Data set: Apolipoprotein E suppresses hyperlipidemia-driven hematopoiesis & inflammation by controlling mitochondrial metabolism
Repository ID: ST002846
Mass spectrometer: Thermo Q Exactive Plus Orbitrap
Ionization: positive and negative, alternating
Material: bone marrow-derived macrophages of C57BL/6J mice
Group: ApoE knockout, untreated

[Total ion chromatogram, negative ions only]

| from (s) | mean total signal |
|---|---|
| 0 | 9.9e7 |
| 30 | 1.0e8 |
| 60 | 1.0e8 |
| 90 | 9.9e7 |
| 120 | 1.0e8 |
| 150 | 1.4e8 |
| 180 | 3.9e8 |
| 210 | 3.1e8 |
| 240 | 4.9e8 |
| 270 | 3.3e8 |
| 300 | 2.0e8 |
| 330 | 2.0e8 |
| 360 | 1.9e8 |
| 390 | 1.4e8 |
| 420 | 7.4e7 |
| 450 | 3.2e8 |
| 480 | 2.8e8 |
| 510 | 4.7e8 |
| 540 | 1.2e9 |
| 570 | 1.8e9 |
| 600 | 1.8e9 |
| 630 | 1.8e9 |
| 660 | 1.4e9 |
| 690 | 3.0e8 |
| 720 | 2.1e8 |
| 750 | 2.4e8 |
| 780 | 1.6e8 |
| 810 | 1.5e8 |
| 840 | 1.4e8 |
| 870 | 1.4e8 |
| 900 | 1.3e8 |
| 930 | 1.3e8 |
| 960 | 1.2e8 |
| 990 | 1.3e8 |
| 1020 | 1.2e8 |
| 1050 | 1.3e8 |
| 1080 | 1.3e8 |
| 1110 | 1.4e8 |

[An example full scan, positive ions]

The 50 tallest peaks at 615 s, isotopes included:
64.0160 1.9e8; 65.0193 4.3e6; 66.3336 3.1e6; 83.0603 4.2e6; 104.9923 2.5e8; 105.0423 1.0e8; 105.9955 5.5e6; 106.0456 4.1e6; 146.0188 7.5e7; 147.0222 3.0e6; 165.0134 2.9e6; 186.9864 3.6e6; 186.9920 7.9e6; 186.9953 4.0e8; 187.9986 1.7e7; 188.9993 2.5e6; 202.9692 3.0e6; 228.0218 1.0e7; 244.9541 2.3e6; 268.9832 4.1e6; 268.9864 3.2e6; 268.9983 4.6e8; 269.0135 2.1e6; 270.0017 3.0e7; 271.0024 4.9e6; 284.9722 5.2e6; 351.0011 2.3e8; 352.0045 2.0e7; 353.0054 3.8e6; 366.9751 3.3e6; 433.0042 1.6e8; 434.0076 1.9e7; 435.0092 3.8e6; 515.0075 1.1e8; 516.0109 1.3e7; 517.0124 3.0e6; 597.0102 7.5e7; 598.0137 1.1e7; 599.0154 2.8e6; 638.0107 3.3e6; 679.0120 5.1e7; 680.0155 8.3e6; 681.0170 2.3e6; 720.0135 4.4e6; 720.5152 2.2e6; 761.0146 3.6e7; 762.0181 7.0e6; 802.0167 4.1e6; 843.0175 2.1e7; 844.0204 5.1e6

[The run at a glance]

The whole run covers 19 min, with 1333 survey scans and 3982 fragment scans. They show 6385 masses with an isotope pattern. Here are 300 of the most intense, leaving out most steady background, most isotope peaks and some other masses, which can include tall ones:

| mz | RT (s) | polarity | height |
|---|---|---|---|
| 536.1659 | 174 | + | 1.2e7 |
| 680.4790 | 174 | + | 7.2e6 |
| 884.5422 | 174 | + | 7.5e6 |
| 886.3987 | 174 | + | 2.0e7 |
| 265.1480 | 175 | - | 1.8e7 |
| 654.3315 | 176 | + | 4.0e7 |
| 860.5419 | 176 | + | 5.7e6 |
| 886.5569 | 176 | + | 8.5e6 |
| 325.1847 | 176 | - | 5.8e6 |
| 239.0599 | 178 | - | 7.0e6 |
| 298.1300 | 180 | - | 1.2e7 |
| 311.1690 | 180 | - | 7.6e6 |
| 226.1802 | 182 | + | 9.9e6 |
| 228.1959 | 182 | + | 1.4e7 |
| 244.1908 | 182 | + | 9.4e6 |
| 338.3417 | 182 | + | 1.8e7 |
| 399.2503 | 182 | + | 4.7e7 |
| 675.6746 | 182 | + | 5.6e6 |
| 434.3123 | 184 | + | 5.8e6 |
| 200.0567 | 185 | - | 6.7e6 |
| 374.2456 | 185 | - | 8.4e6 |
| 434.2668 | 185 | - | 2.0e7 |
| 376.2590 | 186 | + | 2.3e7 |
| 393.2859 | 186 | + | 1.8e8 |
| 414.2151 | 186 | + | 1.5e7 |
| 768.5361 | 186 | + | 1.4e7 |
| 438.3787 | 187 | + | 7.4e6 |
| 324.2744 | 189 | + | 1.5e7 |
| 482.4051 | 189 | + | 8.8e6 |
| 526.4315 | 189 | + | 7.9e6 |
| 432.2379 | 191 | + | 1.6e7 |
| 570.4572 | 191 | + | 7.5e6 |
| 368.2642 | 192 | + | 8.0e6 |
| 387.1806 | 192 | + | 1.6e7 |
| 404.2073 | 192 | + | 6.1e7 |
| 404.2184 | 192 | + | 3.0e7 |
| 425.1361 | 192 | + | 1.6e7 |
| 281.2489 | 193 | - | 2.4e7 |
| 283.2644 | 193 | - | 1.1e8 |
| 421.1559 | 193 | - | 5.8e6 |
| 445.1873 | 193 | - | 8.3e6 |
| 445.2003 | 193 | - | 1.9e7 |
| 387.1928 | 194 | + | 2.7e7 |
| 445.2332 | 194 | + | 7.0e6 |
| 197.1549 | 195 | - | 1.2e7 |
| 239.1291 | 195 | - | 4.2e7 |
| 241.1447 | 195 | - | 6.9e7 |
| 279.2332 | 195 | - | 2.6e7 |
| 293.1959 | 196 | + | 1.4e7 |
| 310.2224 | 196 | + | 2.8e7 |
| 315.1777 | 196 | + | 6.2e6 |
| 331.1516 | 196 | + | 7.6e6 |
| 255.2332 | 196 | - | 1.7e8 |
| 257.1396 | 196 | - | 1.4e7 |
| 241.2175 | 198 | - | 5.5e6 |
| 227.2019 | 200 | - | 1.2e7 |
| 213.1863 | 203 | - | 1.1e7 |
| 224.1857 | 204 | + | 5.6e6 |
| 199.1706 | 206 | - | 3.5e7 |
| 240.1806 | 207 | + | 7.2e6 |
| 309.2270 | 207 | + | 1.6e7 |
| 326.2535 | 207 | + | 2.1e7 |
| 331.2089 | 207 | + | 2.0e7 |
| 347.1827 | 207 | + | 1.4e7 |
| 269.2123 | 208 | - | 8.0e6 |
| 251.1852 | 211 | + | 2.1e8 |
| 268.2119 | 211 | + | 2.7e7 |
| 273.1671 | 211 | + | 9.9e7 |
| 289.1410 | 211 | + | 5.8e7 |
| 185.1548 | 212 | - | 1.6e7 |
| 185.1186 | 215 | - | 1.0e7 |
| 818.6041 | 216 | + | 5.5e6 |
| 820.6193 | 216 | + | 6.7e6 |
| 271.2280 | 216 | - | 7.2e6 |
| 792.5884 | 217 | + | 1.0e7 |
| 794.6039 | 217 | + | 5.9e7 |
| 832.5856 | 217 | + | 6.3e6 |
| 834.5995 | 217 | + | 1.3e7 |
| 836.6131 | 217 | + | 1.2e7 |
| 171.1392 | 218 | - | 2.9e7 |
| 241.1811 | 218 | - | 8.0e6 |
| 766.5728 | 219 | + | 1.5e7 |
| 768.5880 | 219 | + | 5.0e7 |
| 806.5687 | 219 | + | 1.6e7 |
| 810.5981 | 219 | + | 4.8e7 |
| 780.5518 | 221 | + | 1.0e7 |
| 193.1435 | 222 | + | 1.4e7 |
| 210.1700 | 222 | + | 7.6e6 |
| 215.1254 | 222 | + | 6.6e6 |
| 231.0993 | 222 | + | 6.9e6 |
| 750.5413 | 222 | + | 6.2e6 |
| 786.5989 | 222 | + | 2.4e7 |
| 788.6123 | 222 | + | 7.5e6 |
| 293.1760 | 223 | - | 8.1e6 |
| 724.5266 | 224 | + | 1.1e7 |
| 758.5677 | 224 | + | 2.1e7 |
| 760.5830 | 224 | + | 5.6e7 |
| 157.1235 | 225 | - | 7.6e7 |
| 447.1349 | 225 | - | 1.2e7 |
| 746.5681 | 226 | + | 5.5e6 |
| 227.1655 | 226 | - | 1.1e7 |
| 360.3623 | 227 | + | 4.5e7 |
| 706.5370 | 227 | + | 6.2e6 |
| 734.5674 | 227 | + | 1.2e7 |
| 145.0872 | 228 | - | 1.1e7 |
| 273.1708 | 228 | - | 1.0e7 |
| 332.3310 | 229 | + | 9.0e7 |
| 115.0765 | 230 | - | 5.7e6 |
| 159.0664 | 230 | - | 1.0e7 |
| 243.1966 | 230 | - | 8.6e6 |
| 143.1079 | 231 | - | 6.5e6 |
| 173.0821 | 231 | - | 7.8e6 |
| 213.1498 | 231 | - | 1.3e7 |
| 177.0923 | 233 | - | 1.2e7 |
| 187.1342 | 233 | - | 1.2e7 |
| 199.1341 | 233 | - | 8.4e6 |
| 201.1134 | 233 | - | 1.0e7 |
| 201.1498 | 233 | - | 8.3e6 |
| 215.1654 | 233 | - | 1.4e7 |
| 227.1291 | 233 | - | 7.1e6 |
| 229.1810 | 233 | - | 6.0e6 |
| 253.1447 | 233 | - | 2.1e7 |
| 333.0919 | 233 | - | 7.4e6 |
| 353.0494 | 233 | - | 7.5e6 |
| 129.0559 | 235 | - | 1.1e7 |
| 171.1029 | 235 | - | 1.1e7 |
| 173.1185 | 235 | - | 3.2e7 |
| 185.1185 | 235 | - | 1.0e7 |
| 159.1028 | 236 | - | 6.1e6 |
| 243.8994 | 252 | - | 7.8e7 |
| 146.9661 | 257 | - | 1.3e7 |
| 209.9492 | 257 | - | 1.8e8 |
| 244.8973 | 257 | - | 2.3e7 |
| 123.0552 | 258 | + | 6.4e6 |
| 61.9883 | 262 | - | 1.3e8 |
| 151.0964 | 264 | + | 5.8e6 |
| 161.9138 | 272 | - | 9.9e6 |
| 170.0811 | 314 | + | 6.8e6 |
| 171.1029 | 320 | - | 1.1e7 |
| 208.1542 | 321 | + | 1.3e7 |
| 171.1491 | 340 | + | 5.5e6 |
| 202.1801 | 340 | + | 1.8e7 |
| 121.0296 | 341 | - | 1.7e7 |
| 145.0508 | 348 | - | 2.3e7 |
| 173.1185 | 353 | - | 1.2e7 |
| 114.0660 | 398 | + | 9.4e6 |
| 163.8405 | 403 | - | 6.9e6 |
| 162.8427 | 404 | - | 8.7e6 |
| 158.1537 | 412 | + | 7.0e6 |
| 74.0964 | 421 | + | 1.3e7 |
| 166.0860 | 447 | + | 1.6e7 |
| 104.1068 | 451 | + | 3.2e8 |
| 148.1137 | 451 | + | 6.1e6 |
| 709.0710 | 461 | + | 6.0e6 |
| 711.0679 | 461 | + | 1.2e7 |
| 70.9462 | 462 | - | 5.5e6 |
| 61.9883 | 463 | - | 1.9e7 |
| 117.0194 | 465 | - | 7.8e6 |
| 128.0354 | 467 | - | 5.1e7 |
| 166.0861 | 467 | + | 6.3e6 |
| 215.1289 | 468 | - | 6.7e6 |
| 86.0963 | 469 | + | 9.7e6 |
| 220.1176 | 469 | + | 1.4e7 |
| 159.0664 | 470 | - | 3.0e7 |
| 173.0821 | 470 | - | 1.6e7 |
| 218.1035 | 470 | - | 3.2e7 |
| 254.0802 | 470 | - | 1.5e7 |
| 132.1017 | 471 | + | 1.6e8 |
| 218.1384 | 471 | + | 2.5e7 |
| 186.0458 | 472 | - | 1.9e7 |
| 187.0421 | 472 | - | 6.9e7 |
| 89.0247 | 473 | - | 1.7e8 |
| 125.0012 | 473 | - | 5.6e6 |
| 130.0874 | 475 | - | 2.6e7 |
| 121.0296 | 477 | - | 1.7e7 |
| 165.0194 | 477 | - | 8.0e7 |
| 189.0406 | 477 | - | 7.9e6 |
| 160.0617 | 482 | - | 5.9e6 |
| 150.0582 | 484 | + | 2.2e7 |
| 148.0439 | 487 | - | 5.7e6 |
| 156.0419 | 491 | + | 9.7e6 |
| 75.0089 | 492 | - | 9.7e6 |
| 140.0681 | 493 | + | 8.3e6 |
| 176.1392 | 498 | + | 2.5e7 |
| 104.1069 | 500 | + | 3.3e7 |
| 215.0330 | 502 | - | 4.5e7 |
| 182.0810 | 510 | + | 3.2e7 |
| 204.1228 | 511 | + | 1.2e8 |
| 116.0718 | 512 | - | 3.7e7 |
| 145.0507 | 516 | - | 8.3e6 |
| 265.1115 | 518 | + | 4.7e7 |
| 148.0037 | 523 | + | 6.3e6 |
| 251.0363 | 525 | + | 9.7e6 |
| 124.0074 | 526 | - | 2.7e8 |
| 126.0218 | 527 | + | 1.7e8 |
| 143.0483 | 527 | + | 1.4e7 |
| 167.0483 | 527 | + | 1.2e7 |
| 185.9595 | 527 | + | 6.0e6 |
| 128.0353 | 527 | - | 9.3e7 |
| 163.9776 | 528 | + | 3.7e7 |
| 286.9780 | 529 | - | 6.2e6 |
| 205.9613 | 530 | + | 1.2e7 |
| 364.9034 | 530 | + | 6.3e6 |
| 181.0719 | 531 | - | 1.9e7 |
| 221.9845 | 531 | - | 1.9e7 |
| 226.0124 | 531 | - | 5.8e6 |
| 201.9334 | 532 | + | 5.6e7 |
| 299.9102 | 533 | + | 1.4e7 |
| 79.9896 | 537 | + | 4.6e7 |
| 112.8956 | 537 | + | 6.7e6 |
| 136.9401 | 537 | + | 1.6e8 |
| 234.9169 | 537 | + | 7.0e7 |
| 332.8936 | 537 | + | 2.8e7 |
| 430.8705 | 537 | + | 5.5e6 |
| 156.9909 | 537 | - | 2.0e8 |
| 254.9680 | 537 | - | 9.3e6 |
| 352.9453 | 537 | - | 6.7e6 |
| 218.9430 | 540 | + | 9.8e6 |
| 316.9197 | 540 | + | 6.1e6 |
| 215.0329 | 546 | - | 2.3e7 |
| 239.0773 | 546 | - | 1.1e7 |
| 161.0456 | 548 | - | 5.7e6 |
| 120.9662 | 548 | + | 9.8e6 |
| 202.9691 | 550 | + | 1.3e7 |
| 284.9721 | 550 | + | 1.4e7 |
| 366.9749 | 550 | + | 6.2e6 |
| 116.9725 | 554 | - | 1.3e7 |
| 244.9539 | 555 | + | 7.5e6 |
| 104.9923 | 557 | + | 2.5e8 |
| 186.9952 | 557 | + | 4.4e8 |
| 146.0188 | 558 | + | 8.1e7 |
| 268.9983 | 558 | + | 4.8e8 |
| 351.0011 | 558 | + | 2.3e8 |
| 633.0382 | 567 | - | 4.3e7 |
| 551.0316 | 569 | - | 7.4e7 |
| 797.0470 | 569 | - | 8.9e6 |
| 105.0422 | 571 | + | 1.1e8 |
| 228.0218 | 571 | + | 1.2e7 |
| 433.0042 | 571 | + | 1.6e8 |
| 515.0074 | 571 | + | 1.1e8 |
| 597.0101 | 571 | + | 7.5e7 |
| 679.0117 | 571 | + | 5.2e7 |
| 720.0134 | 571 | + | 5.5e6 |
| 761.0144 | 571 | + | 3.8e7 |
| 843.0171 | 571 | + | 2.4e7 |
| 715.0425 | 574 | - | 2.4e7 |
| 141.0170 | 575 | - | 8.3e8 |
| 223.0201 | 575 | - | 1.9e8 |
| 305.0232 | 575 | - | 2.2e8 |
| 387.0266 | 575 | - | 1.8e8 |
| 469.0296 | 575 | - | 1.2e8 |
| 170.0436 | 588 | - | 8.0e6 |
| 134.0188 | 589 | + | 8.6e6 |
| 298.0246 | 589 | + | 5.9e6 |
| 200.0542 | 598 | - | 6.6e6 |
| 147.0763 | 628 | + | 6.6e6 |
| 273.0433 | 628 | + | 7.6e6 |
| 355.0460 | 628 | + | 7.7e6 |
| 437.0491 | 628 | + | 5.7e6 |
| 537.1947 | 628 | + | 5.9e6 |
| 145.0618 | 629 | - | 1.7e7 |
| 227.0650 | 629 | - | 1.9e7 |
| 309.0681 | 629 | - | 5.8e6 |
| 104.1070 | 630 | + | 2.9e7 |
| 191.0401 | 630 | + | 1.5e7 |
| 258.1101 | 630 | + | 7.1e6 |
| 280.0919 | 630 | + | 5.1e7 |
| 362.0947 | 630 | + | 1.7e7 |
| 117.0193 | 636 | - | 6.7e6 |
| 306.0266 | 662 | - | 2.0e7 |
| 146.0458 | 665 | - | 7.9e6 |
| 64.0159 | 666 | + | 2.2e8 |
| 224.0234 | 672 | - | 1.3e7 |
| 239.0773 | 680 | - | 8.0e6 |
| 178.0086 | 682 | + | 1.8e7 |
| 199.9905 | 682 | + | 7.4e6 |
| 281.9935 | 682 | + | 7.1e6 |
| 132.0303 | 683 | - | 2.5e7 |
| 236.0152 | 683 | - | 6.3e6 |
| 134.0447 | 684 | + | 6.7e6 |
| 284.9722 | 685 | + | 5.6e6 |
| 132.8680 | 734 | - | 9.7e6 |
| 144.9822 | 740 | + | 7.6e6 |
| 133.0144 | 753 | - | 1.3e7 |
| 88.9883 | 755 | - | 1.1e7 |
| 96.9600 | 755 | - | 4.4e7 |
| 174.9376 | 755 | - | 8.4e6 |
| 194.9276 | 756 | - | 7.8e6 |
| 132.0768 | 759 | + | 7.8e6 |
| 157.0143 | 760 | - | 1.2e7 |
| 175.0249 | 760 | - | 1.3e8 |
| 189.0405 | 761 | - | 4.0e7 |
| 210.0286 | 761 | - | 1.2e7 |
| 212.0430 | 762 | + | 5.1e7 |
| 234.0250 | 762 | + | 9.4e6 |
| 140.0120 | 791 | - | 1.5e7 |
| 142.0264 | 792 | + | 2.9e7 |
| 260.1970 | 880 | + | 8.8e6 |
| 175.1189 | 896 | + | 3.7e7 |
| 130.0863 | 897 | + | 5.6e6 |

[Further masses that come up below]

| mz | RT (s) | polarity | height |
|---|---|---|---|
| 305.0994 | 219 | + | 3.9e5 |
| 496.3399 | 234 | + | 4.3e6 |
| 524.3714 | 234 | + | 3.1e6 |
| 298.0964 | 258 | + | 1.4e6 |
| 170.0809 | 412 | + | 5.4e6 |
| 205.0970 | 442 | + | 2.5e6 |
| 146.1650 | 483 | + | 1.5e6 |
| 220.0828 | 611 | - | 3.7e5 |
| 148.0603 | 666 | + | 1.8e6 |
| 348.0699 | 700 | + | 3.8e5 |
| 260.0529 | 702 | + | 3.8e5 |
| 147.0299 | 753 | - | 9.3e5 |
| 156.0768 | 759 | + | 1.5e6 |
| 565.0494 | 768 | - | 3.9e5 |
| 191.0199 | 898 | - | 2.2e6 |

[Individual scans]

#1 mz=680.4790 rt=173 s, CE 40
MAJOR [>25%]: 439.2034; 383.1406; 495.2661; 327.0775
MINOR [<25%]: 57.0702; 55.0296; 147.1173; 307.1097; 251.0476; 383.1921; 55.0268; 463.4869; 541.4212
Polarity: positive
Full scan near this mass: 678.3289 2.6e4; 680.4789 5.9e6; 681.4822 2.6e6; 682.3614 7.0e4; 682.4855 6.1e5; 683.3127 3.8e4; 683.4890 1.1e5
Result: Tentatively Tris(2,4-di-tert-butylphenyl)phosphate, CC(C)(C)c1ccc(OP(=O)(Oc2ccc(C(C)(C)C)cc2C(C)(C)C)Oc2ccc(C(C)(C)C)cc2C(C)(C)C)c(C(C)(C)C)c1 (C42H63O4P, [M+NH4]+). This scan alone may not settle the call.
Ranked candidates for C42H63O4P [M+NH4]+: Tris(2,4-di-tert-butylphenyl)phosphate, CC(C)(C)c1ccc(OP(=O)(Oc2ccc(C(C)(C)C)cc2C(C)(C)C)Oc2ccc(C(C)(C)C)cc2C(C)(C)C)c(C(C)(C)C)c1 (0.68); other (0.32)
Peak assignments: 495.2661: C30H40O4P+ (loss of C12H27N); 439.2034: C26H32O4P+; 383.1406: C22H24O4P+; 327.0775: C18H16O4P+; 57.0702: C4H9+

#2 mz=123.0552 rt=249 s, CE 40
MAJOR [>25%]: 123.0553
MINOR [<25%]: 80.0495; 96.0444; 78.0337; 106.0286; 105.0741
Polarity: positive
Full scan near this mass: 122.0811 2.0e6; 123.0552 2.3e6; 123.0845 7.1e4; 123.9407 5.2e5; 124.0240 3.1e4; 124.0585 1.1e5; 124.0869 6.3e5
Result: [M+H]+ of C6H6N2O; probably Nicotinamide, NC(=O)c1cccnc1 or a near isomer. Likely class: Pyridines and derivatives.
Ranked candidates for C6H6N2O [M+H]+: Nicotinamide, NC(=O)c1cccnc1 (0.45); other (0.55)
Peak assignments: 123.0553: C6H7N2O+ (precursor); 106.0286: C6H4NO+ (loss of NH3); 96.0444: C5H6NO+ (loss of HCN); 80.0495: C5H6N+ (loss of HNCO); 78.0337: C5H4N+ (loss of CH3NO)

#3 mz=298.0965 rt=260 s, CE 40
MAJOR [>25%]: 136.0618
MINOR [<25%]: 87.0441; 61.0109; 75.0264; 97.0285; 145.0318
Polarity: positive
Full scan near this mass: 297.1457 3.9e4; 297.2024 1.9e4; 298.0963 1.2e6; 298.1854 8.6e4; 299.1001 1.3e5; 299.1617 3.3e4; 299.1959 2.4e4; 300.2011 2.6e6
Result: [M+H]+, C11H15N5O3S, CSCC1OC(n2cnc3c(N)ncnc32)C(O)C1O, 5'-methylthioadenosine [level 2].
Peak assignments: 145.0318: C6H9O2S+ (loss of C5H7N5O); 136.0618: C5H6N5+ protonated adenine; 97.0285: C5H5O2+; 75.0264: C3H7S+; 61.0109: C2H5S+

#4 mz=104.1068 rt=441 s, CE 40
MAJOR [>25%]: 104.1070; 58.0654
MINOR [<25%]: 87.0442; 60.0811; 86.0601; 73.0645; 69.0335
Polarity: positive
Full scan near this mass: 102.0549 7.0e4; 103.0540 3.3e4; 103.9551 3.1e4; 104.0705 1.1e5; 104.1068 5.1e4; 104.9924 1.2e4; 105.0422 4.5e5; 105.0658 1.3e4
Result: [M]+ of C5H14NO; probably Choline, C[N+](C)(C)CCO or a near isomer. The spectrum may be mixed.
Ranked candidates for C5H14NO [M]+: Choline, C[N+](C)(C)CCO (0.48); other (0.52)
Peak assignments: 104.1070: C5H14NO+ (precursor); 73.0645: C4H9O+ (loss of CH5N); 60.0811: C3H10N+ (loss of C2H4O); 58.0654: C3H8N+ (loss of C2H6O)

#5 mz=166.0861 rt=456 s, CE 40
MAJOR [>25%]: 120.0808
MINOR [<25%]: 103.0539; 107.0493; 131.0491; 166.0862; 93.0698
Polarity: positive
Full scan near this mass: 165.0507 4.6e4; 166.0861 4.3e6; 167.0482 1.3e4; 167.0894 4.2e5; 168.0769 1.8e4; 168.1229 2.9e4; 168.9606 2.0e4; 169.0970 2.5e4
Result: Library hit: Phenylalanine; C9H11NO2; [M+H]+; NC(Cc1ccccc1)C(=O)O.
Peak assignments: 166.0862: C9H12NO2+ (precursor); 131.0491: C9H7O+ (loss of H2O + NH3); 120.0808: C8H10N+ (loss of CH2O2); 107.0493: C7H7O+ (loss of C2H5NO); 103.0539: C8H7+ (loss of CH5NO2); 93.0698: C7H9+ (loss of C2H3NO2)

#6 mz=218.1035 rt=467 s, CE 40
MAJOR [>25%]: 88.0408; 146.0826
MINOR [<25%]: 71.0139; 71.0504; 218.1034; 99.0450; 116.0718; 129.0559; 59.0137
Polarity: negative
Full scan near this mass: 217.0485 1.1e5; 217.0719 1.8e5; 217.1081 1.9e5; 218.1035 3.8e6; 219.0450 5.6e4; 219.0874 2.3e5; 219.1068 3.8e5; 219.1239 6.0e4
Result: [M-H]- of pantothenic acid (C9H17NO5); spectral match. CC(C)(CO)C(O)C(=O)NCCC(=O)O A positional isomer or stereoisomer could give the same spectrum.
Peak assignments: 218.1034: C9H16NO5- (precursor); 146.0826: C6H12NO3- from *NC(=O)C(O)C(C)(C)CO; 129.0559: C6H9O3- from *C(=O)C(O)C(C)(C)CO; 116.0718: C5H10NO2- (loss of C4H6O3); 99.0450: C5H7O2- (loss of C4H9NO3); 88.0408: C3H6NO2- (loss of C6H10O3); 71.0504: C4H7O- from *C(C)(C)CO; 71.0139: C3H3O2- (loss of C6H13NO3); 59.0137: C2H3O2- acetate or sugar cross-ring ion

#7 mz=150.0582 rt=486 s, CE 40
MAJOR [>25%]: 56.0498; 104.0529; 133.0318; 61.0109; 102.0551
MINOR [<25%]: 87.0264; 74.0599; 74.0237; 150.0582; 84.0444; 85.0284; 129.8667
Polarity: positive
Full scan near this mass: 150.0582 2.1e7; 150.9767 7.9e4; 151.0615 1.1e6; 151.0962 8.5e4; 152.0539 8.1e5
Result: Methionine, C5H11NO2S, [M+H]+, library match (level 2). SMILES CSCCC(N)C(=O)O Regioisomers cannot be ruled out by MS2.
Peak assignments: 150.0582: C5H12NO2S+ (precursor); 133.0318: C5H9O2S+ (loss of NH3); 104.0529: C4H10NS+ (loss of CH2O2); 102.0551: C4H8NO2+ (loss of CH4S); 87.0264: C4H7S+ (loss of CH5NO2); 85.0284: C4H5O2+; 84.0444: C4H6NO+; 74.0599: C3H8NO+ (loss of C2H4OS); 74.0237: C2H4NO2+ (loss of C3H8S); 61.0109: C2H5S+ (loss of C3H7NO2); 56.0498: C3H6N+ (loss of C2H6O2S)

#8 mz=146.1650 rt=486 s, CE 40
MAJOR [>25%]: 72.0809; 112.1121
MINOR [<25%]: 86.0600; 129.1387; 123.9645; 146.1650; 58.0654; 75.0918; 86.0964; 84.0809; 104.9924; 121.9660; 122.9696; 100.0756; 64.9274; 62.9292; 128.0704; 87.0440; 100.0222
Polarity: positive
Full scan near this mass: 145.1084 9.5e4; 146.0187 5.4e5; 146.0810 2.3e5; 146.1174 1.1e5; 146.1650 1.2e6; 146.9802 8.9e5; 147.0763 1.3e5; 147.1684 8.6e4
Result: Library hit: spermidine; C7H19N3; [M+H]+; NCCCCNCCCN. Isomers are not excluded.
Peak assignments: 146.1650: C7H20N3+ (precursor); 129.1387: C7H17N2+ (loss of NH3); 75.0918: C3H11N2+ (loss of C4H9N); 72.0809: C4H10N+ from *CCCCN; 58.0654: C3H8N+ (loss of C4H12N2)

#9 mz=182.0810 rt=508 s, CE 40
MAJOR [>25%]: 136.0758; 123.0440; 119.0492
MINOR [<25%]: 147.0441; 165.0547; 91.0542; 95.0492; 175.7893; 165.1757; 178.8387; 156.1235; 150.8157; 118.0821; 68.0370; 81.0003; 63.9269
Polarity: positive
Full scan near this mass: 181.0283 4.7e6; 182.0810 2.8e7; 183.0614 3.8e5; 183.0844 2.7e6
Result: Tyrosine, C9H11NO3, [M+H]+, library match (level 2). SMILES NC(Cc1ccc(O)cc1)C(=O)O.
Peak assignments: 165.0547: C9H9O3+ (loss of NH3); 147.0441: C9H7O2+ (loss of H2O + NH3); 136.0758: C8H10NO+ (loss of CH2O2); 123.0440: C7H7O2+ (loss of C2H5NO); 119.0492: C8H7O+ (loss of CH5NO2); 95.0492: C6H7O+ (loss of C3H5NO2); 91.0542: C7H7+ (loss of C2H5NO3)

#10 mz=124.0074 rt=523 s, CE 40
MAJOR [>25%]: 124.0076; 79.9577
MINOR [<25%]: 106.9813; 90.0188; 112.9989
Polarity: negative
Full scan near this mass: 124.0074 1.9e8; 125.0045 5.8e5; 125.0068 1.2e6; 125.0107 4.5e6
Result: [M-H]- of C2H7NO3S, probably Taurine, NCCS(=O)(=O)O.
Ranked candidates for C2H7NO3S [M-H]-: Taurine, NCCS(=O)(=O)O (0.90); other (0.10)
Peak assignments: 124.0076: C2H6NO3S- (precursor); 106.9813: C2H3O3S- (loss of NH3)

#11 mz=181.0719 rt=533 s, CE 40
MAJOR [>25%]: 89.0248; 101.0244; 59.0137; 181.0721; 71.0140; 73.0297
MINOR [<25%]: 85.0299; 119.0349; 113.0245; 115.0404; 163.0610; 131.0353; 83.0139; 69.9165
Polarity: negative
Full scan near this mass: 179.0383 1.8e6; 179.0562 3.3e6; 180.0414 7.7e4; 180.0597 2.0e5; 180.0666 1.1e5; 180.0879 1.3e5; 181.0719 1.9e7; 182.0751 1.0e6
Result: Formula C6H14O6, ion [M-H]-. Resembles Mannitol (OCC(O)C(O)C(O)C(O)CO) but not peak for peak; possibly an isomer.
Peak assignments: 181.0721: C6H13O6- (precursor); 163.0610: C6H11O5- (loss of H2O); 131.0353: C5H7O4-; 119.0349: C4H7O4- (loss of C2H6O2); 113.0245: C5H5O3-; 101.0244: C4H5O3-; 89.0248: C3H5O3- (loss of C3H8O3); 85.0299: C4H5O2-; 73.0297: C3H5O2- (loss of C3H8O4); 71.0140: C3H3O2-; 59.0137: C2H3O2- (loss of C4H10O4)

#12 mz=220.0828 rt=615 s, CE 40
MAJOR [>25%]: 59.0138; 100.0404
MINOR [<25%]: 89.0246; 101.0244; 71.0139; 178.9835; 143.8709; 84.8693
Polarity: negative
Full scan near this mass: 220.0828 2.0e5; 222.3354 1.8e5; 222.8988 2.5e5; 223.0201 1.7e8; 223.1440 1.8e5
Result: Level 2: N-acetylglucosamine | C8H15NO6 | [M-H]- | CC(=O)NC1C(O)OC(CO)C(O)C1O Ambiguous: N-Acetyl-D-Mannosamine (CC(=O)NC(C=O)C(O)C(O)C(O)CO) fits too.
Peak assignments: 101.0244: C4H5O3- (loss of C4H9NO3); 100.0404: C4H6NO2- (loss of C4H8O4); 89.0246: C3H5O3- (loss of C5H9NO3); 59.0138: C2H3O2- (loss of C6H11NO4)

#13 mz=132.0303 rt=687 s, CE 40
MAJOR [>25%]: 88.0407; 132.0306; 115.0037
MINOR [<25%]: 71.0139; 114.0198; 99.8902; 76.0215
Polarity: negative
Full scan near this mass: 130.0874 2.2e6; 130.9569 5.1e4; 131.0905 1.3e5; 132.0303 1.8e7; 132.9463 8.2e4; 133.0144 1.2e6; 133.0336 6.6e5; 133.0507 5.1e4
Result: [M-H]- of C4H7NO4: Aspartic acid, NC(CC(=O)O)C(=O)O.
Ranked candidates for C4H7NO4 [M-H]-: Aspartic acid, NC(CC(=O)O)C(=O)O (0.97); other (0.03)
Peak assignments: 132.0306: C4H6NO4- (precursor); 115.0037: C4H3O4- (loss of NH3); 114.0198: C4H4NO3- (loss of H2O); 88.0407: C3H6NO2- (loss of CO2); 71.0139: C3H3O2- (loss of CH3NO2)

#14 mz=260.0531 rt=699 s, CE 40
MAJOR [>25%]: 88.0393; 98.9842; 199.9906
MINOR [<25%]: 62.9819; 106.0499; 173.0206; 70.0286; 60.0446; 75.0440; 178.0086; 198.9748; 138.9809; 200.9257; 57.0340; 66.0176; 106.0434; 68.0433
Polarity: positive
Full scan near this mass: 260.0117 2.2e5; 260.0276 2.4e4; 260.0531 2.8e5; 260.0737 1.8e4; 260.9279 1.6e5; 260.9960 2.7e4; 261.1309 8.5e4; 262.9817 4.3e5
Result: [M+H]+ of C6H14NO8P, probably glycero-3-phosphoserine, NC(COP(=O)(O)OCC(O)CO)C(=O)O.
Ranked candidates for C6H14NO8P [M+H]+: glycero-3-phosphoserine, NC(COP(=O)(O)OCC(O)CO)C(=O)O (0.72); NC(COP(=O)(O)OC(CO)CO)C(=O)O (0.06); other (0.22)
Peak assignments: 173.0206: C3H10O6P+ (loss of C3H5NO2); 106.0499: C3H8NO3+ (loss of C3H7O5P); 98.9842: H4O4P+ (loss of C6H11NO4); 88.0393: C3H6NO2+ (loss of C3H9O6P); 75.0440: C3H7O2+ (loss of C3H8NO6P); 70.0286: C3H4NO+; 60.0446: C2H6NO+

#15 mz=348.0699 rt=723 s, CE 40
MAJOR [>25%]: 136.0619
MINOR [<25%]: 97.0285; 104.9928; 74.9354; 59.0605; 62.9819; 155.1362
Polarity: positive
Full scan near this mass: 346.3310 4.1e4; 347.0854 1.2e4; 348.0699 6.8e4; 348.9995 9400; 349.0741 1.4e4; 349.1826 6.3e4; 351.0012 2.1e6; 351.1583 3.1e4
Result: 3'-AMP, Nc1ncnc2c1ncn2C1OC(CO)C(OP(=O)(O)O)C1O or a close isomer (C10H14N5O7P, [M+H]+).
Peak assignments: 136.0619: C5H6N5+; 97.0285: C5H5O2+

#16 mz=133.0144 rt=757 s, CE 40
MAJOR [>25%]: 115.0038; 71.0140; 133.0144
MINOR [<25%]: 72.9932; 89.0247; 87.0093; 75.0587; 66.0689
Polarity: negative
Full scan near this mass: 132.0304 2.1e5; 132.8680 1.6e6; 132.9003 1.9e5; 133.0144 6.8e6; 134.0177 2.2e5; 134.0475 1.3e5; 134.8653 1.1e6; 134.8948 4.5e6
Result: Malic acid, C4H6O5, [M-H]-, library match (level 2). SMILES O=C(O)CC(O)C(=O)O.
Peak assignments: 133.0144: C4H5O5- (precursor); 115.0038: C4H3O4- (loss of H2O); 89.0247: C3H5O3- (loss of CO2); 87.0093: C3H3O3- (loss of CH2O2); 72.9932: C2HO3- (loss of C2H4O2); 71.0140: C3H3O2- (loss of CH2O3)

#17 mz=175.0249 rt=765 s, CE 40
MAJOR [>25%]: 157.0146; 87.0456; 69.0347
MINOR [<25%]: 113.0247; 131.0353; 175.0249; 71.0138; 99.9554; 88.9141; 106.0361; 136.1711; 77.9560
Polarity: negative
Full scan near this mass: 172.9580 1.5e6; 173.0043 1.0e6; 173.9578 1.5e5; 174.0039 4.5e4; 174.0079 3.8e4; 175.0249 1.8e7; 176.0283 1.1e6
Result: [M-H]- of Tricarballylic acid (C6H8O6); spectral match. C(C(=O)O)C(CC(=O)O)C(=O)O.
Peak assignments: 175.0249: C6H7O6- (precursor); 157.0146: C6H5O5- (loss of H2O); 131.0353: C5H7O4- (loss of CO2); 113.0247: C5H5O3- (loss of CH2O3); 87.0456: C4H7O2- (loss of C2O4); 71.0138: C3H3O2- (loss of C3H4O4); 69.0347: C4H5O- (loss of C2H2O5)

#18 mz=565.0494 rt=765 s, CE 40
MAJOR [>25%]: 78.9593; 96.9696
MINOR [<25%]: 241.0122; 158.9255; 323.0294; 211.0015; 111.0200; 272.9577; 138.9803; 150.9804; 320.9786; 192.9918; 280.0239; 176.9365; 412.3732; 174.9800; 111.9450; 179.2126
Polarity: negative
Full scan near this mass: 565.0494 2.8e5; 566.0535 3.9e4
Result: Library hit: Uridine diphosphate glucose; C15H24N2O17P2; [M-H]-; O=c1nc(O)ccn1C1OC(COP(=O)(O)OP(=O)(O)OC2OC(CO)C(O)C(O)C2O)C(O)C1O. A positional isomer or stereoisomer could give the same spectrum.
Peak assignments: 323.0294: C9H12N2O9P-; 320.9786: C6H11O11P2-; 280.0239: C8H11NO8P-; 241.0122: C6H10O8P-; 211.0015: C5H8O7P-; 192.9918: C5H6O6P-; 174.9800: C5H4O5P-; 150.9804: C3H4O5P-; 138.9803: C2H4O5P-; 111.0200: C4H3N2O2-; 96.9696: H2O4P-; 78.9593: O3P-

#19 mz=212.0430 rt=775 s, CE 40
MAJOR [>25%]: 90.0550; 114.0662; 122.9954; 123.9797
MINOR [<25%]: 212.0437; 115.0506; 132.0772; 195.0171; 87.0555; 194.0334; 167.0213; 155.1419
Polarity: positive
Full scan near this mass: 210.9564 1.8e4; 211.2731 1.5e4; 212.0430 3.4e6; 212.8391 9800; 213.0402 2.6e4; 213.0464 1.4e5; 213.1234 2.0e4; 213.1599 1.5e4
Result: Level 2: Phosphocreatine | C4H10N3O5P | [M+H]+ | CN(CC(=O)O)C(=N)NP(=O)(O)O No standard was run, so an isomer is possible.
Peak assignments: 212.0437: C4H11N3O5P+ (precursor); 195.0171: C4H8N2O5P+ (loss of NH3); 194.0334: C4H9N3O4P+ (loss of H2O); 167.0213: C3H8N2O4P+ (loss of CH3NO); 132.0772: C4H10N3O2+ from *NC(=N)N(C)CC(=O)O; 123.9797: CH3NO4P+ (loss of C3H8N2O); 115.0506: C4H7N2O2+ from *C(=N)N(C)CC(=O)O; 114.0662: C4H8N3O+ (loss of H3PO4); 90.0550: C3H8NO2+ (loss of CH3N2O3P); 87.0555: C3H7N2O+ (loss of CH4NO4P)

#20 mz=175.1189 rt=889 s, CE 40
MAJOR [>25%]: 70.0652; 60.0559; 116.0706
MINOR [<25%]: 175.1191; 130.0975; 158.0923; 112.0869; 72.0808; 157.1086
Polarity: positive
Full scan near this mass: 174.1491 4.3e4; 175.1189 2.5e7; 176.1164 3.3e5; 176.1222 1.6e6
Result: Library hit: Arginine; C6H14N4O2; [M+H]+; N=C(N)NCCCC(N)C(=O)O. A positional isomer or stereoisomer could give the same spectrum.
Peak assignments: 175.1191: C6H15N4O2+ (precursor); 158.0923: C6H12N3O2+ (loss of NH3); 130.0975: C5H12N3O+ (loss of CH3NO); 116.0706: C5H10NO2+ from *CCCC(N)C(=O)O; 112.0869: C5H10N3+ (loss of CH5NO2); 72.0808: C4H10N+ (loss of C2H5N3O2); 70.0652: C4H8N+ (loss of C2H7N3O2)

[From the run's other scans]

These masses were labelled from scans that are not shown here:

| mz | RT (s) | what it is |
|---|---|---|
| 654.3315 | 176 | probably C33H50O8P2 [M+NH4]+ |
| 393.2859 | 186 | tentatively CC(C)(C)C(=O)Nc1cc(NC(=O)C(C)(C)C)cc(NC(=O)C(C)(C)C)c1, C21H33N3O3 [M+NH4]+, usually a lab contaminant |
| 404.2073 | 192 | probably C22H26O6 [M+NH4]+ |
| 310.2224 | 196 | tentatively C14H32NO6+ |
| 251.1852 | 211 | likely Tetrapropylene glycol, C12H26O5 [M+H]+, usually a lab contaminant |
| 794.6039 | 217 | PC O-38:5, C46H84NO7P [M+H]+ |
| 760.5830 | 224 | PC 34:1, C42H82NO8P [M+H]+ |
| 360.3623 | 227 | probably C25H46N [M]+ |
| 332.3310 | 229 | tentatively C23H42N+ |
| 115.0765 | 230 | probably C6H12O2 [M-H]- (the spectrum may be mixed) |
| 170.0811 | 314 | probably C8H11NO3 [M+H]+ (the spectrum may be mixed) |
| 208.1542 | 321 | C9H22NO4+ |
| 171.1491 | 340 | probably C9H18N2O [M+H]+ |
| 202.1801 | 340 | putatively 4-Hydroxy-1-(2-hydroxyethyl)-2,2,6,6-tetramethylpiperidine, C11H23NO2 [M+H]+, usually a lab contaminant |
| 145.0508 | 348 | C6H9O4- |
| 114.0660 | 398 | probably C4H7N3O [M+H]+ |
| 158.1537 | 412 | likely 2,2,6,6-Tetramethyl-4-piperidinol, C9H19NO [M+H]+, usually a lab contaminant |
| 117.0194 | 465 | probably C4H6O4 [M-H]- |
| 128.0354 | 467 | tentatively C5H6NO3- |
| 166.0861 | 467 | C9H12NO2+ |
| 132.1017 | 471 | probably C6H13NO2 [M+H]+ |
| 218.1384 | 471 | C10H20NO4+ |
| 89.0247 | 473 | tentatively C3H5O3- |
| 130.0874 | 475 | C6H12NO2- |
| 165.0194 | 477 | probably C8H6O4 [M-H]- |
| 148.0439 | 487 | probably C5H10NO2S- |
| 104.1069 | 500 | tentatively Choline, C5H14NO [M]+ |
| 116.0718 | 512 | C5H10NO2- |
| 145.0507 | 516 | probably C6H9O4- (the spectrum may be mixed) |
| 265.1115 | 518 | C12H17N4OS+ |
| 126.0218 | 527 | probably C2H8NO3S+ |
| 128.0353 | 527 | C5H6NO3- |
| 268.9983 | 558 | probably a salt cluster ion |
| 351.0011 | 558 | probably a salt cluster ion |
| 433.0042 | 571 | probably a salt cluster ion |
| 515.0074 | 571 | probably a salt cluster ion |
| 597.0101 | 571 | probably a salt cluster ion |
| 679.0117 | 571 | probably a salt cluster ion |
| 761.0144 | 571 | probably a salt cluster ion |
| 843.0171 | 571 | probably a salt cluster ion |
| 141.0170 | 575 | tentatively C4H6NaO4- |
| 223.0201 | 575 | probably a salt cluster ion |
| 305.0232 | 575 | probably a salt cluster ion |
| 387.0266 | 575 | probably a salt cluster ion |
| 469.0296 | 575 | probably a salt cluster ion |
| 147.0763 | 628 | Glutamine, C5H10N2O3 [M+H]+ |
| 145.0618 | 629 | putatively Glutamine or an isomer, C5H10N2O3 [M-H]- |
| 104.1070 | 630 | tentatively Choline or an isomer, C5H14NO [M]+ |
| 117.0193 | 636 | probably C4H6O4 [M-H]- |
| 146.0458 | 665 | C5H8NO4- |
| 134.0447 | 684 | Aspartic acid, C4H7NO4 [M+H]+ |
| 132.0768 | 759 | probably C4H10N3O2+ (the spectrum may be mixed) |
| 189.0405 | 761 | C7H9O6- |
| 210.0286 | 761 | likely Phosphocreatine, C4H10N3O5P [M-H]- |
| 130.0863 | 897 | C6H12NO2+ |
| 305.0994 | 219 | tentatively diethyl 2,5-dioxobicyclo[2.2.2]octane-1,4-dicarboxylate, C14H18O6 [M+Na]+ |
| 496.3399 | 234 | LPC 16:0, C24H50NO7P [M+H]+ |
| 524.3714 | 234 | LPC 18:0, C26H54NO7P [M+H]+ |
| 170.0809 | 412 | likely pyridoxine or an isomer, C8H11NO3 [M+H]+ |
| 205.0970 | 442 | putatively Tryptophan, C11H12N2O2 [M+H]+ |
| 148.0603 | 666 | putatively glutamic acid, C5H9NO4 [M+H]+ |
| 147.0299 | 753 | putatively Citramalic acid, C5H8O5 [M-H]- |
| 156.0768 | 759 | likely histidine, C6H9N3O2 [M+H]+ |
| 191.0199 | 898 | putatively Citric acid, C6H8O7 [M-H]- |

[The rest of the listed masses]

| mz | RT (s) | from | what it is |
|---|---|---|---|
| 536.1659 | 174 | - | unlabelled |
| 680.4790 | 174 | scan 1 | tentatively Tris(2,4-di-tert-butylphenyl)phosphate, C42H63O4P [M+NH4]+, usually a lab contaminant |
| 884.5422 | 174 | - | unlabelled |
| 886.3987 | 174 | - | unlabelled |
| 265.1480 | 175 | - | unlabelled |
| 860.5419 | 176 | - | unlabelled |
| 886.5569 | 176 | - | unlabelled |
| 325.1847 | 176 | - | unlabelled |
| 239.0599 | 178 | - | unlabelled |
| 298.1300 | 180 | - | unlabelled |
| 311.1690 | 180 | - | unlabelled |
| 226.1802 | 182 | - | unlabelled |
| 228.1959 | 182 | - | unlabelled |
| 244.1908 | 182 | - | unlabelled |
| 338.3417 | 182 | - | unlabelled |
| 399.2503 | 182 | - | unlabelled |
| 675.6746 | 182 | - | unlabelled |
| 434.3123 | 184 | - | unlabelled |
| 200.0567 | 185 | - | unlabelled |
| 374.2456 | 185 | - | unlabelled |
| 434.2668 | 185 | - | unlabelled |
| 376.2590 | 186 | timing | probably [M+H]+ of the molecule that gives 393.2859 (C21H33N3O3), usually a lab contaminant |
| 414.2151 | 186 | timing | probably [M+K]+ of the molecule that gives 393.2859 (C21H33N3O3), usually a lab contaminant |
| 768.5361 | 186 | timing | probably [2M+NH4]+ of the molecule that gives 393.2859 (C21H33N3O3), usually a lab contaminant |
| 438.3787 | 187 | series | probably an ethoxylated polymer, one of a series with steps of C2H4O |
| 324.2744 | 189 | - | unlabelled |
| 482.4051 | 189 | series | probably an ethoxylated polymer, one of a series with steps of C2H4O |
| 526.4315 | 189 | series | probably an ethoxylated polymer, one of a series with steps of C2H4O |
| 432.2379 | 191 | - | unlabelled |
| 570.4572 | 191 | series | probably an ethoxylated polymer, one of a series with steps of C2H4O |
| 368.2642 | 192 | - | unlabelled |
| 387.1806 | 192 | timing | probably [M+H]+ of the molecule that gives 404.2073 (C22H26O6) |
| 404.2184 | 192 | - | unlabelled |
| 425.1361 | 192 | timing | probably [M+K]+ of the molecule that gives 404.2073 (C22H26O6) |
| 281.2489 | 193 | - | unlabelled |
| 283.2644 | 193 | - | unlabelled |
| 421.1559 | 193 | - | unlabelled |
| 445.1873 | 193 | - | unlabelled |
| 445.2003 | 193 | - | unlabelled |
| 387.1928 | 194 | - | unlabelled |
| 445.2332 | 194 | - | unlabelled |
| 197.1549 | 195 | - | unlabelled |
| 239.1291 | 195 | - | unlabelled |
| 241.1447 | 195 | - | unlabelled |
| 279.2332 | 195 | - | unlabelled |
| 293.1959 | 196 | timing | probably [M+H]+ of the molecule that gives 310.2224 (tentatively C14H28O6) |
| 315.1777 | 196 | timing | probably [M+Na]+ of the molecule that gives 310.2224 (tentatively C14H28O6) |
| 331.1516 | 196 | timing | probably [M+K]+ of the molecule that gives 310.2224 (tentatively C14H28O6) |
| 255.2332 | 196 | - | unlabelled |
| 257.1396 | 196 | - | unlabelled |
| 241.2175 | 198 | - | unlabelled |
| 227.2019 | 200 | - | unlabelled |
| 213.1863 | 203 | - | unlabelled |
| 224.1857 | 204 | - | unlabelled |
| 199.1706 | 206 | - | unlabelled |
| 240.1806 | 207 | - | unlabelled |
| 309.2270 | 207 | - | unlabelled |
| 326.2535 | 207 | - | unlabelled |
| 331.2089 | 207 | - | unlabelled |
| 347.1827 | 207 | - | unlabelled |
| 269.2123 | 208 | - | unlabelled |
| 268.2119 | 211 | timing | probably [M+NH4]+ of the molecule that gives 251.1852 (likely Tetrapropylene glycol), usually a lab contaminant |
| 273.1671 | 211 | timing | probably [M+Na]+ of the molecule that gives 251.1852 (likely Tetrapropylene glycol), usually a lab contaminant |
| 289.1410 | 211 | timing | probably [M+K]+ of the molecule that gives 251.1852 (likely Tetrapropylene glycol), usually a lab contaminant |
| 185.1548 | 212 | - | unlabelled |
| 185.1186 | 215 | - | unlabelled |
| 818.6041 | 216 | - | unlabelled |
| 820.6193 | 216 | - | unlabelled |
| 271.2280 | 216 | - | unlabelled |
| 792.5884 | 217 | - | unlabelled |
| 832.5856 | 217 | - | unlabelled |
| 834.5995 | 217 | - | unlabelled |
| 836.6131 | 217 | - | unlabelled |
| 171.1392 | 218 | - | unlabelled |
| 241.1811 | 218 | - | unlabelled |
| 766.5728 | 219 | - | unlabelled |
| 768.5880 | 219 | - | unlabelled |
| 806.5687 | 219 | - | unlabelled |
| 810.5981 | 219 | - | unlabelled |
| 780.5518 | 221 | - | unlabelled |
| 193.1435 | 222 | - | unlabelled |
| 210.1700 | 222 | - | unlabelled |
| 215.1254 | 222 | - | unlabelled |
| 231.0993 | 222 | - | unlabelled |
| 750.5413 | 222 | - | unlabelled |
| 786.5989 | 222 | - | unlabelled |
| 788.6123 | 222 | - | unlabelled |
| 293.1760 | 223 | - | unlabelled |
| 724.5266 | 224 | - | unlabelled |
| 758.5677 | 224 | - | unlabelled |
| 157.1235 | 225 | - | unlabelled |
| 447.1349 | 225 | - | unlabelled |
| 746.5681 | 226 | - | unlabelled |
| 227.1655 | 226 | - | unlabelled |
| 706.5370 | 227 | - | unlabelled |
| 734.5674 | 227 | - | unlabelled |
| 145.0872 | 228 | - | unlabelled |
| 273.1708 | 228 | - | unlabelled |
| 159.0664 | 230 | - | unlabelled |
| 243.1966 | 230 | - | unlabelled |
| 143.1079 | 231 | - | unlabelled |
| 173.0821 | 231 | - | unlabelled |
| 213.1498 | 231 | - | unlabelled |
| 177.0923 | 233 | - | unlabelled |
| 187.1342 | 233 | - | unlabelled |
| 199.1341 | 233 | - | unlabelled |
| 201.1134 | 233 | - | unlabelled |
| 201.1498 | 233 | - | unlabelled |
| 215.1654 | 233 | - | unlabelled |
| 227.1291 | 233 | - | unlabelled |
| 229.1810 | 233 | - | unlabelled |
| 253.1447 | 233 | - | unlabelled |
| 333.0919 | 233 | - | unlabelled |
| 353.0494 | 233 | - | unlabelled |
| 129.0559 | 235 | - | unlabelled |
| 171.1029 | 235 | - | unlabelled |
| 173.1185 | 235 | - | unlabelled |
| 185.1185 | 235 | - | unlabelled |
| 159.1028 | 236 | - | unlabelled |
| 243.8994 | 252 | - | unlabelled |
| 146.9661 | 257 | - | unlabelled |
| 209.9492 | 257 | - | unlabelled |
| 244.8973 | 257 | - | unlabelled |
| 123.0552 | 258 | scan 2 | likely Nicotinamide or an isomer, C6H6N2O [M+H]+ |
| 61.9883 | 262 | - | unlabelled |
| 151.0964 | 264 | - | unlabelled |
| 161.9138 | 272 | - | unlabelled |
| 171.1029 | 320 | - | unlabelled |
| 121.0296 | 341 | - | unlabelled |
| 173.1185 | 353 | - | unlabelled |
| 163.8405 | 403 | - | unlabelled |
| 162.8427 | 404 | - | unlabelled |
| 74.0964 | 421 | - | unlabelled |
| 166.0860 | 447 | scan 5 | putatively Phenylalanine, C9H11NO2 [M+H]+ |
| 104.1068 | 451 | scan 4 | likely Choline or an isomer, C5H14NO [M]+ (the spectrum may be mixed) |
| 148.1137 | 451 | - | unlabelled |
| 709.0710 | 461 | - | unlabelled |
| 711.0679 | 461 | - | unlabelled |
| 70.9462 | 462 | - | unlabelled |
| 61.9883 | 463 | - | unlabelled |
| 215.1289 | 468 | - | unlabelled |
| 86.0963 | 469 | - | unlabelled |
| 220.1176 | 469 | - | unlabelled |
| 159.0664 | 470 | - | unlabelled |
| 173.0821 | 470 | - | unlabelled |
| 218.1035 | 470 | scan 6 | putatively pantothenic acid, C9H17NO5 [M-H]- |
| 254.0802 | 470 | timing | probably [M+Cl]- of the molecule that gives 218.1035 (putatively pantothenic acid) |
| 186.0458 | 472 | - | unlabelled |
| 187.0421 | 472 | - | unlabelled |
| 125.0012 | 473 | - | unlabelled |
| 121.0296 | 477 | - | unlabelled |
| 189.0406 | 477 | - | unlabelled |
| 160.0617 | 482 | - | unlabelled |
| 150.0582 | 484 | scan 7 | putatively Methionine, C5H11NO2S [M+H]+ |
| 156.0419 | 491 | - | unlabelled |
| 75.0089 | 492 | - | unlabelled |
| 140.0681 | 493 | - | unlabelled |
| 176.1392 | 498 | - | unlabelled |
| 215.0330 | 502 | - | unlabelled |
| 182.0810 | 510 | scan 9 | putatively Tyrosine, C9H11NO3 [M+H]+ |
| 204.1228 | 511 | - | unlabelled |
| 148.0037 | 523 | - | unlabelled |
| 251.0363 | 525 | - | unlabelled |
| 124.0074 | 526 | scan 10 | likely Taurine, C2H7NO3S [M-H]- |
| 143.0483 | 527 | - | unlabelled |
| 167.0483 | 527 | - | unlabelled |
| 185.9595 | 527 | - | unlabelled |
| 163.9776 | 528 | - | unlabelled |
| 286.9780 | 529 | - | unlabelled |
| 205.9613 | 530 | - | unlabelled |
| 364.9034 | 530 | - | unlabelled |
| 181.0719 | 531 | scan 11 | tentatively Mannitol or an isomer, C6H14O6 [M-H]- |
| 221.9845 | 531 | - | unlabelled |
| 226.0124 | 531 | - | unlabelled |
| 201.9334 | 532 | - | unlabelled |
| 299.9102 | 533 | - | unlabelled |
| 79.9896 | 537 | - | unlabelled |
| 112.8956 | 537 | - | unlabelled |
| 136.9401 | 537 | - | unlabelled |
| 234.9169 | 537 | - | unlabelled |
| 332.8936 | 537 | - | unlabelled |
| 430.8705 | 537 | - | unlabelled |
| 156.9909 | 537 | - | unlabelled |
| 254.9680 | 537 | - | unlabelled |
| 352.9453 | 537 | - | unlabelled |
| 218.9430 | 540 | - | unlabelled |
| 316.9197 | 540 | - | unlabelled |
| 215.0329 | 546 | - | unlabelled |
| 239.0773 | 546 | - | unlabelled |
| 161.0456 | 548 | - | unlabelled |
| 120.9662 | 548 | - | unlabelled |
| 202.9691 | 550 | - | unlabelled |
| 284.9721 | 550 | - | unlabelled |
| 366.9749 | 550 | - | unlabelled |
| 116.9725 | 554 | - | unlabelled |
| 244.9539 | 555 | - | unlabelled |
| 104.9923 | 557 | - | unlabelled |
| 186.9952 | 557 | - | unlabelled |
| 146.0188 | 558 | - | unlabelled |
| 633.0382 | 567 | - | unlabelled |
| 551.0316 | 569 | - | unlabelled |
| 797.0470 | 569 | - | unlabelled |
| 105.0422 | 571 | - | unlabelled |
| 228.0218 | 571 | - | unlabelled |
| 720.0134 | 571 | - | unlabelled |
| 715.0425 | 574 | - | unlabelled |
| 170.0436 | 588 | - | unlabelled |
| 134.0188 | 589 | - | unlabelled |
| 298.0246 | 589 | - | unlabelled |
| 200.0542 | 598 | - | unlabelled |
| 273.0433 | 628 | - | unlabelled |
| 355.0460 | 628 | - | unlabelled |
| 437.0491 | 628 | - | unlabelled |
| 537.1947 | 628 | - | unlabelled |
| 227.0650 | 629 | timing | probably [M-H+CH3COONa]- of the molecule that gives 145.0618 (putatively Glutamine or an isomer) |
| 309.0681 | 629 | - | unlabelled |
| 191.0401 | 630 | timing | probably [M+2Na-H]+ of the molecule that gives 147.0763 (Glutamine) |
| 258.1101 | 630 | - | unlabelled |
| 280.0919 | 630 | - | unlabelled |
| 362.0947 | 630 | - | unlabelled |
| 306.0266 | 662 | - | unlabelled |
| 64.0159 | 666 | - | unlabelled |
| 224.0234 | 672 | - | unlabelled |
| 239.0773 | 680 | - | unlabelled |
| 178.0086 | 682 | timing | probably [M+2Na-H]+ of the molecule that gives 134.0447 (Aspartic acid) |
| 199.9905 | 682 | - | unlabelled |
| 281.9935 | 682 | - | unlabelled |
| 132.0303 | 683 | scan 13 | Aspartic acid, C4H7NO4 [M-H]- |
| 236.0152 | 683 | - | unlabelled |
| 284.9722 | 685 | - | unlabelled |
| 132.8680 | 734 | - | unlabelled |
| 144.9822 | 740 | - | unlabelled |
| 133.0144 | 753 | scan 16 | putatively Malic acid, C4H6O5 [M-H]- |
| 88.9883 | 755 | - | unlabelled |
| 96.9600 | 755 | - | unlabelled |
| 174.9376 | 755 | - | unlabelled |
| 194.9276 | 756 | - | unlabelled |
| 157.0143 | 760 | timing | probably [M-H-H2O]- of the molecule that gives 175.0249 (putatively Tricarballylic acid) |
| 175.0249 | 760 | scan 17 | putatively Tricarballylic acid, C6H8O6 [M-H]- |
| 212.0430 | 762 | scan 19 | putatively Phosphocreatine, C4H10N3O5P [M+H]+ |
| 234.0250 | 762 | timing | probably [M+Na]+ of the molecule that gives 212.0430 (putatively Phosphocreatine) |
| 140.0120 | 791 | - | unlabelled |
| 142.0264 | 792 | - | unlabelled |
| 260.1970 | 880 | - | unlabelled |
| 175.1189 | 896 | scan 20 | putatively Arginine, C6H14N4O2 [M+H]+ |
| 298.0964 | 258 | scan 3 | putatively 5'-methylthioadenosine, C11H15N5O3S [M+H]+ |
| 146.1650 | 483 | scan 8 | putatively spermidine, C7H19N3 [M+H]+ |
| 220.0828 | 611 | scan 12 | putatively N-acetylglucosamine or an isomer, C8H15NO6 [M-H]- |
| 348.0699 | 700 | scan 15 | 3'-AMP or an isomer, C10H14N5O7P [M+H]+ |
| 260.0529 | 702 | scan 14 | likely glycero-3-phosphoserine, C6H14NO8P [M+H]+ |
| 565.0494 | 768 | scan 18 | putatively Uridine diphosphate glucose or an isomer, C15H24N2O17P2 [M-H]- |

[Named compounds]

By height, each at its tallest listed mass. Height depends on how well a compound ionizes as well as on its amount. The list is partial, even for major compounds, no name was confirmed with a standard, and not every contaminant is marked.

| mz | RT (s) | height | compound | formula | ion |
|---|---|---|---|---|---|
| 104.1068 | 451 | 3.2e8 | likely Choline or an isomer (the spectrum may be mixed) | C5H14NO | [M]+ |
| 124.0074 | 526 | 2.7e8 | likely Taurine | C2H7NO3S | [M-H]- |
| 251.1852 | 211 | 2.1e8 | likely Tetrapropylene glycol, usually a lab contaminant | C12H26O5 | [M+H]+ |
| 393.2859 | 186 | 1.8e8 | tentatively CC(C)(C)C(=O)Nc1cc(NC(=O)C(C)(C)C)cc(NC(=O)C(C)(C)C)c1, usually a lab contaminant | C21H33N3O3 | [M+NH4]+ |
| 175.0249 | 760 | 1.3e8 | putatively Tricarballylic acid | C6H8O6 | [M-H]- |
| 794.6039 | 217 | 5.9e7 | PC O-38:5 | C46H84NO7P | [M+H]+ |
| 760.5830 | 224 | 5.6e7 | PC 34:1 | C42H82NO8P | [M+H]+ |
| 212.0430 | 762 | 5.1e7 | putatively Phosphocreatine | C4H10N3O5P | [M+H]+ |
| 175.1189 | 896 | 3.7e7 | putatively Arginine | C6H14N4O2 | [M+H]+ |
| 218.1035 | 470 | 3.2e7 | putatively pantothenic acid | C9H17NO5 | [M-H]- |
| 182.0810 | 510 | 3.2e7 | putatively Tyrosine | C9H11NO3 | [M+H]+ |
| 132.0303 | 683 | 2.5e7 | Aspartic acid | C4H7NO4 | [M-H]- |
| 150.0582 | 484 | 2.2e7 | putatively Methionine | C5H11NO2S | [M+H]+ |
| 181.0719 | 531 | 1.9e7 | tentatively Mannitol or an isomer | C6H14O6 | [M-H]- |
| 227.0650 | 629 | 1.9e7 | putatively Glutamine or an isomer | C5H10N2O3 | probably [M-H+CH3COONa]- |
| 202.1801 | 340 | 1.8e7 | putatively 4-Hydroxy-1-(2-hydroxyethyl)-2,2,6,6-tetramethylpiperidine, usually a lab contaminant | C11H23NO2 | [M+H]+ |
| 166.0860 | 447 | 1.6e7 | putatively Phenylalanine | C9H11NO2 | [M+H]+ |
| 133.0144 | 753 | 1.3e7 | putatively Malic acid | C4H6O5 | [M-H]- |
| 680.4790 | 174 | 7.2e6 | tentatively Tris(2,4-di-tert-butylphenyl)phosphate, usually a lab contaminant | C42H63O4P | [M+NH4]+ |
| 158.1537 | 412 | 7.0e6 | likely 2,2,6,6-Tetramethyl-4-piperidinol, usually a lab contaminant | C9H19NO | [M+H]+ |
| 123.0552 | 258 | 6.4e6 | likely Nicotinamide or an isomer | C6H6N2O | [M+H]+ |
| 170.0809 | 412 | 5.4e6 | likely pyridoxine or an isomer | C8H11NO3 | [M+H]+ |
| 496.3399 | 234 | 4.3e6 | LPC 16:0 | C24H50NO7P | [M+H]+ |
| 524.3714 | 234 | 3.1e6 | LPC 18:0 | C26H54NO7P | [M+H]+ |
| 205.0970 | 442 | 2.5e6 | putatively Tryptophan | C11H12N2O2 | [M+H]+ |
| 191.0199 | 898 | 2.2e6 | putatively Citric acid | C6H8O7 | [M-H]- |
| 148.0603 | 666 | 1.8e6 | putatively glutamic acid | C5H9NO4 | [M+H]+ |
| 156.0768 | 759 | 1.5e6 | likely histidine | C6H9N3O2 | [M+H]+ |
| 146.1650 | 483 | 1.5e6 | putatively spermidine | C7H19N3 | [M+H]+ |
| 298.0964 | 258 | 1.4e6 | putatively 5'-methylthioadenosine | C11H15N5O3S | [M+H]+ |
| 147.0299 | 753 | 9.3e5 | putatively Citramalic acid | C5H8O5 | [M-H]- |
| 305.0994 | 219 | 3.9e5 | tentatively diethyl 2,5-dioxobicyclo[2.2.2]octane-1,4-dicarboxylate | C14H18O6 | [M+Na]+ |
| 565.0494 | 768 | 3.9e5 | putatively Uridine diphosphate glucose or an isomer | C15H24N2O17P2 | [M-H]- |
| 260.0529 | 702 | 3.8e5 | likely glycero-3-phosphoserine | C6H14NO8P | [M+H]+ |
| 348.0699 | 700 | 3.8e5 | 3'-AMP or an isomer | C10H14N5O7P | [M+H]+ |
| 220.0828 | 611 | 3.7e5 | putatively N-acetylglucosamine or an isomer | C8H15NO6 | [M-H]- |